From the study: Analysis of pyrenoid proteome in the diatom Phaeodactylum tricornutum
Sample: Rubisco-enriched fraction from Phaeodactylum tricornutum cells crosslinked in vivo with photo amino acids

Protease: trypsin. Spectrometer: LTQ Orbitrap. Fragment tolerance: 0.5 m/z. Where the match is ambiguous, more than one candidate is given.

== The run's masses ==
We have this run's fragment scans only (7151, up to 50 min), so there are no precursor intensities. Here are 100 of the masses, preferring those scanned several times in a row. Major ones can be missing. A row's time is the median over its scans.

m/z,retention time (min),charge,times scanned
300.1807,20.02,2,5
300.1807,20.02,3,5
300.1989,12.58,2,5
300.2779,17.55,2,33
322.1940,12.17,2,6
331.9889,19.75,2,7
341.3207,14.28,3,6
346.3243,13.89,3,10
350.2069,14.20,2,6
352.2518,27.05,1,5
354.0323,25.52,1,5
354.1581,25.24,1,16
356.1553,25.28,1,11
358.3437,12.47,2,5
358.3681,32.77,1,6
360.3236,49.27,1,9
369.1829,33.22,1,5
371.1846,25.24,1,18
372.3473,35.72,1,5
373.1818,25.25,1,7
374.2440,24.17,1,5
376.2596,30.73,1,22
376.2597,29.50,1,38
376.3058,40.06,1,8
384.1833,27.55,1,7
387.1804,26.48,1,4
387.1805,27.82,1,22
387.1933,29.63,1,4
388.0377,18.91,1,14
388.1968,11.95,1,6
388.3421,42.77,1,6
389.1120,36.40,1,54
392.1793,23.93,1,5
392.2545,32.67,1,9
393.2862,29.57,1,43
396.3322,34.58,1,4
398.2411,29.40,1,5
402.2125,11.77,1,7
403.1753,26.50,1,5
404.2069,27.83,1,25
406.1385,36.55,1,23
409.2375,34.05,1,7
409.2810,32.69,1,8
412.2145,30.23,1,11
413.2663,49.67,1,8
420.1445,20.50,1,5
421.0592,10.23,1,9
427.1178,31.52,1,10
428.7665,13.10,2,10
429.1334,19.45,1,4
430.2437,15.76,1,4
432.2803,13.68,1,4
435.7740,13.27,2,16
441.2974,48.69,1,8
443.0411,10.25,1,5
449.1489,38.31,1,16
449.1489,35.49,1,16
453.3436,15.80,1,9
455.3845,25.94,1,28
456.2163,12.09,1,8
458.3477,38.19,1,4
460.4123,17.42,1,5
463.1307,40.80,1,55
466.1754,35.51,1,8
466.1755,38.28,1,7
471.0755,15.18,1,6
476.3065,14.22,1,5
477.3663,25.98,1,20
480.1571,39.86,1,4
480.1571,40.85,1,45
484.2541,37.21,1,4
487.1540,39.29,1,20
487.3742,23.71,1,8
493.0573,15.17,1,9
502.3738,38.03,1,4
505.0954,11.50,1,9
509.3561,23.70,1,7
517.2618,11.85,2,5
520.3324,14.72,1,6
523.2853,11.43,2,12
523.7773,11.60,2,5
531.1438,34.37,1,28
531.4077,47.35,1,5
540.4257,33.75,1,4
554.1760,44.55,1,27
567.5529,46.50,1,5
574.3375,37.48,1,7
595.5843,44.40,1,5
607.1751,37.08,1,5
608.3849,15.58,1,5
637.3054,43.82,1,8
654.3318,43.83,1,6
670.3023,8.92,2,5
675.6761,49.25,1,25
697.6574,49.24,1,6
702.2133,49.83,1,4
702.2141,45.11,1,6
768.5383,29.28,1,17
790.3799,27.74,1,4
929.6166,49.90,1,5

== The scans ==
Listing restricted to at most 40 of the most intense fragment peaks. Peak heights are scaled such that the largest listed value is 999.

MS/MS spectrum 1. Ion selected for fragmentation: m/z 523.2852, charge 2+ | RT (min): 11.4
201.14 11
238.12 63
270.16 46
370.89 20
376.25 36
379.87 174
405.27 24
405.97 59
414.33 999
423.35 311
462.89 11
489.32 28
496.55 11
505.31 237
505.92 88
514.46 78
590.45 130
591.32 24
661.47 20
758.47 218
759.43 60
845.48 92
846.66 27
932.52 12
Match: LSSPATLNSR 99%
Protein: Trypsin (P00761, Sus scrofa), a common contaminant
Fragment annotation:
y3: 376.25
y4: 489.32
y5: 590.45
y6: 661.47
y7: 758.47
y7²⁺: 379.87
y8: 845.48
y8²⁺: 423.35
y9: 932.52
b2: 201.14
y7-H2O²⁺: 370.89
y8-H2O²⁺: 414.33
b3-H2O: 270.16
precursor-H2O²⁺: 514.46
y5+i: 591.32
y7+i: 759.43
y8+i: 846.66

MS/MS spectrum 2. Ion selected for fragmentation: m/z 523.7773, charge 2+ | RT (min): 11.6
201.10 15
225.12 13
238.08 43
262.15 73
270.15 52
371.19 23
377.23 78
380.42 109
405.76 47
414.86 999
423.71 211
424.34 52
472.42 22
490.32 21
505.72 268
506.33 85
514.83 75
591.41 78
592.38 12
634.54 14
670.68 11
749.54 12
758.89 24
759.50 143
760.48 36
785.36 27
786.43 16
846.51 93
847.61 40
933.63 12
Match: ISSPELSASR 90%
Protein: SOUL heme-binding protein (PHATRDRAFT_37136, B7G284)
Fragment annotation:
y2: 262.15
y7: 759.50
y7²⁺: 380.42
y8: 846.51
y8²⁺: 423.71
b2: 201.10
b8: 785.36
y7-H2O²⁺: 371.19
y8-H2O²⁺: 414.86
b3-H2O: 270.15
precursor-H2O²⁺: 514.83
y7+i: 760.48
b8+i: 786.43
y8+i: 847.61

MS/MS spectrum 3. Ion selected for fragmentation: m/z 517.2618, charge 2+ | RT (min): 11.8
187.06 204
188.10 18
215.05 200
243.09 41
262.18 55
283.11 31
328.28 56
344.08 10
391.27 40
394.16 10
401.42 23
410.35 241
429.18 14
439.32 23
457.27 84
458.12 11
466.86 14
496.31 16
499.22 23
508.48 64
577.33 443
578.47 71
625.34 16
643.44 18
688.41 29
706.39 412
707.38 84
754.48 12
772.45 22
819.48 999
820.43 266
Match: TLLEGEESR 99%
Protein: Keratin, type II cytoskeletal 1 (KRT1, P04264, Homo sapiens) (or a close relative), a common contaminant
Fragment annotation:
y2: 262.18
y3: 391.27
y5: 577.33
y6: 706.39
y7: 819.48
y7²⁺: 410.35
b2: 215.05
b3: 328.28
b4: 457.27
b6: 643.44
b7: 772.45
y6-H2O: 688.41
y7-H2O²⁺: 401.42
b4-H2O: 439.32
b5-H2O: 496.31
b6-H2O: 625.34
a2: 187.06
precursor-H2O²⁺: 508.48
b4+i: 458.12
y5+i: 578.47
y6+i: 707.38
y7+i: 820.43

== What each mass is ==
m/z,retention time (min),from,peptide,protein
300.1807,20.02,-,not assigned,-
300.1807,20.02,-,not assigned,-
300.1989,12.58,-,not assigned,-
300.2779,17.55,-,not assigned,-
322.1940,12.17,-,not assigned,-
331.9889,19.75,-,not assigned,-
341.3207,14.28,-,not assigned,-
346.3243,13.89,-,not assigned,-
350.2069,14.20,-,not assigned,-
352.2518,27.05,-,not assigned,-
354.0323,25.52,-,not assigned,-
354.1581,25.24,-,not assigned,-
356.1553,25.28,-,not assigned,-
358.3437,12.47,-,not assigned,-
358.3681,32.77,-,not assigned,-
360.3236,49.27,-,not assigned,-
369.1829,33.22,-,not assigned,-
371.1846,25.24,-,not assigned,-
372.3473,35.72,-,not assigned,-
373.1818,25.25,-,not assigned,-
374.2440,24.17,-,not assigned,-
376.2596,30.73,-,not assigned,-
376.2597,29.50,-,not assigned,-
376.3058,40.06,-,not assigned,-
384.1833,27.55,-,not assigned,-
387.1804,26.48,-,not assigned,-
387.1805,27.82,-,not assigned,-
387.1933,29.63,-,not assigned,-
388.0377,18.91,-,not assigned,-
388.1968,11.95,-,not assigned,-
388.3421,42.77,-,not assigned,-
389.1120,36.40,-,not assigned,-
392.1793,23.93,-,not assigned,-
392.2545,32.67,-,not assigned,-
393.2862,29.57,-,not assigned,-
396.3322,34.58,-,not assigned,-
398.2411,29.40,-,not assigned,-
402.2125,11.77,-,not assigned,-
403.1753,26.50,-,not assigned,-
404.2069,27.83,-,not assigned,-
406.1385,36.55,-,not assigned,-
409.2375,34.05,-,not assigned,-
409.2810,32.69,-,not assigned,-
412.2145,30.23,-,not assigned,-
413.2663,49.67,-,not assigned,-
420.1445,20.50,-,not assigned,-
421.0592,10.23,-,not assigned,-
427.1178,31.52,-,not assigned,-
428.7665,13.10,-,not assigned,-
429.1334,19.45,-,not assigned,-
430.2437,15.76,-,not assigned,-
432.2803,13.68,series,"likely an ethoxylated polymer, in a series 44.026 Da apart in neutral mass",-
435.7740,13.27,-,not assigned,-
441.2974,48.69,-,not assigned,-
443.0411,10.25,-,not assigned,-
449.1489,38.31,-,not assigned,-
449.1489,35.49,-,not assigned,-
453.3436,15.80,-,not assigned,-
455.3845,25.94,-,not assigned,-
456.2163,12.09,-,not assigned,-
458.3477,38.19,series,"likely an ethoxylated polymer, in a series 44.026 Da apart in neutral mass",-
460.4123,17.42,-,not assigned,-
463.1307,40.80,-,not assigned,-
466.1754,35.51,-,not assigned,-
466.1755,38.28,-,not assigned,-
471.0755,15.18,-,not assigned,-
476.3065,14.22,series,"likely an ethoxylated polymer, in a series 44.026 Da apart in neutral mass",-
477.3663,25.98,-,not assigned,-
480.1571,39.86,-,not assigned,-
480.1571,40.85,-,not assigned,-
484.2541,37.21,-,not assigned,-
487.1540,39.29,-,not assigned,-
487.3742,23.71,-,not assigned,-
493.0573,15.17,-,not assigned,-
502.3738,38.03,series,"likely an ethoxylated polymer, in a series 44.026 Da apart in neutral mass",-
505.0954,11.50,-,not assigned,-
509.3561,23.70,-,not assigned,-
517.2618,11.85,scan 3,TLLEGEESR,"KRT1 of Homo sapiens (or a close relative), a contaminant"
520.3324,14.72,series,"likely an ethoxylated polymer, in a series 44.026 Da apart in neutral mass",-
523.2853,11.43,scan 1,LSSPATLNSR,"Trypsin (P00761) of Sus scrofa, a contaminant"
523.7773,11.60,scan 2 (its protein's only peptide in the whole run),ISSPELSASR,SOUL heme-binding protein (B7G284) (rests on one peptide)
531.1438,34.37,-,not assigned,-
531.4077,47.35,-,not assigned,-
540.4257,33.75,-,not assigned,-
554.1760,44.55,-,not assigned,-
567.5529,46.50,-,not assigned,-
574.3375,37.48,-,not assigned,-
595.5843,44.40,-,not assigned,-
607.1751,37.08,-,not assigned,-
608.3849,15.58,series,"likely an ethoxylated polymer, in a series 44.026 Da apart in neutral mass",-
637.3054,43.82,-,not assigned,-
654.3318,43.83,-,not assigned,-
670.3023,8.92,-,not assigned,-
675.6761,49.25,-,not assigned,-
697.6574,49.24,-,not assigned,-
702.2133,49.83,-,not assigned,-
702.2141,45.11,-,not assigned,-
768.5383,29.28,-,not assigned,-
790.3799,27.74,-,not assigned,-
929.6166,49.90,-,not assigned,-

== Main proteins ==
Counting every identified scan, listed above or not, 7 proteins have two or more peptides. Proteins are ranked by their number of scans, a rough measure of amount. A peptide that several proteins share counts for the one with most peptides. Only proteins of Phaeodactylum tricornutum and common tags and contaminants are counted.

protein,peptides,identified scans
"Keratin, type II cytoskeletal 1 (KRT1, P04264, Homo sapiens), a common contaminant",13,24
"Trypsin (P00761, Sus scrofa), a common contaminant",2,22
"Keratin, type I cytoskeletal 9 (KRT9, P35527, Homo sapiens), a common contaminant",8,18
"Keratin, type I cytoskeletal 10 (KRT10, P13645, Homo sapiens), a common contaminant",10,13
"Keratin, type II cytoskeletal 2 epidermal (KRT2, P35908, Homo sapiens), a common contaminant",7,10
"Hornerin (HRNR, Q86YZ3, Homo sapiens), a common contaminant",5,8
"Ribulose bisphosphate carboxylase large chain (rbcL, Q9TK52)",2,2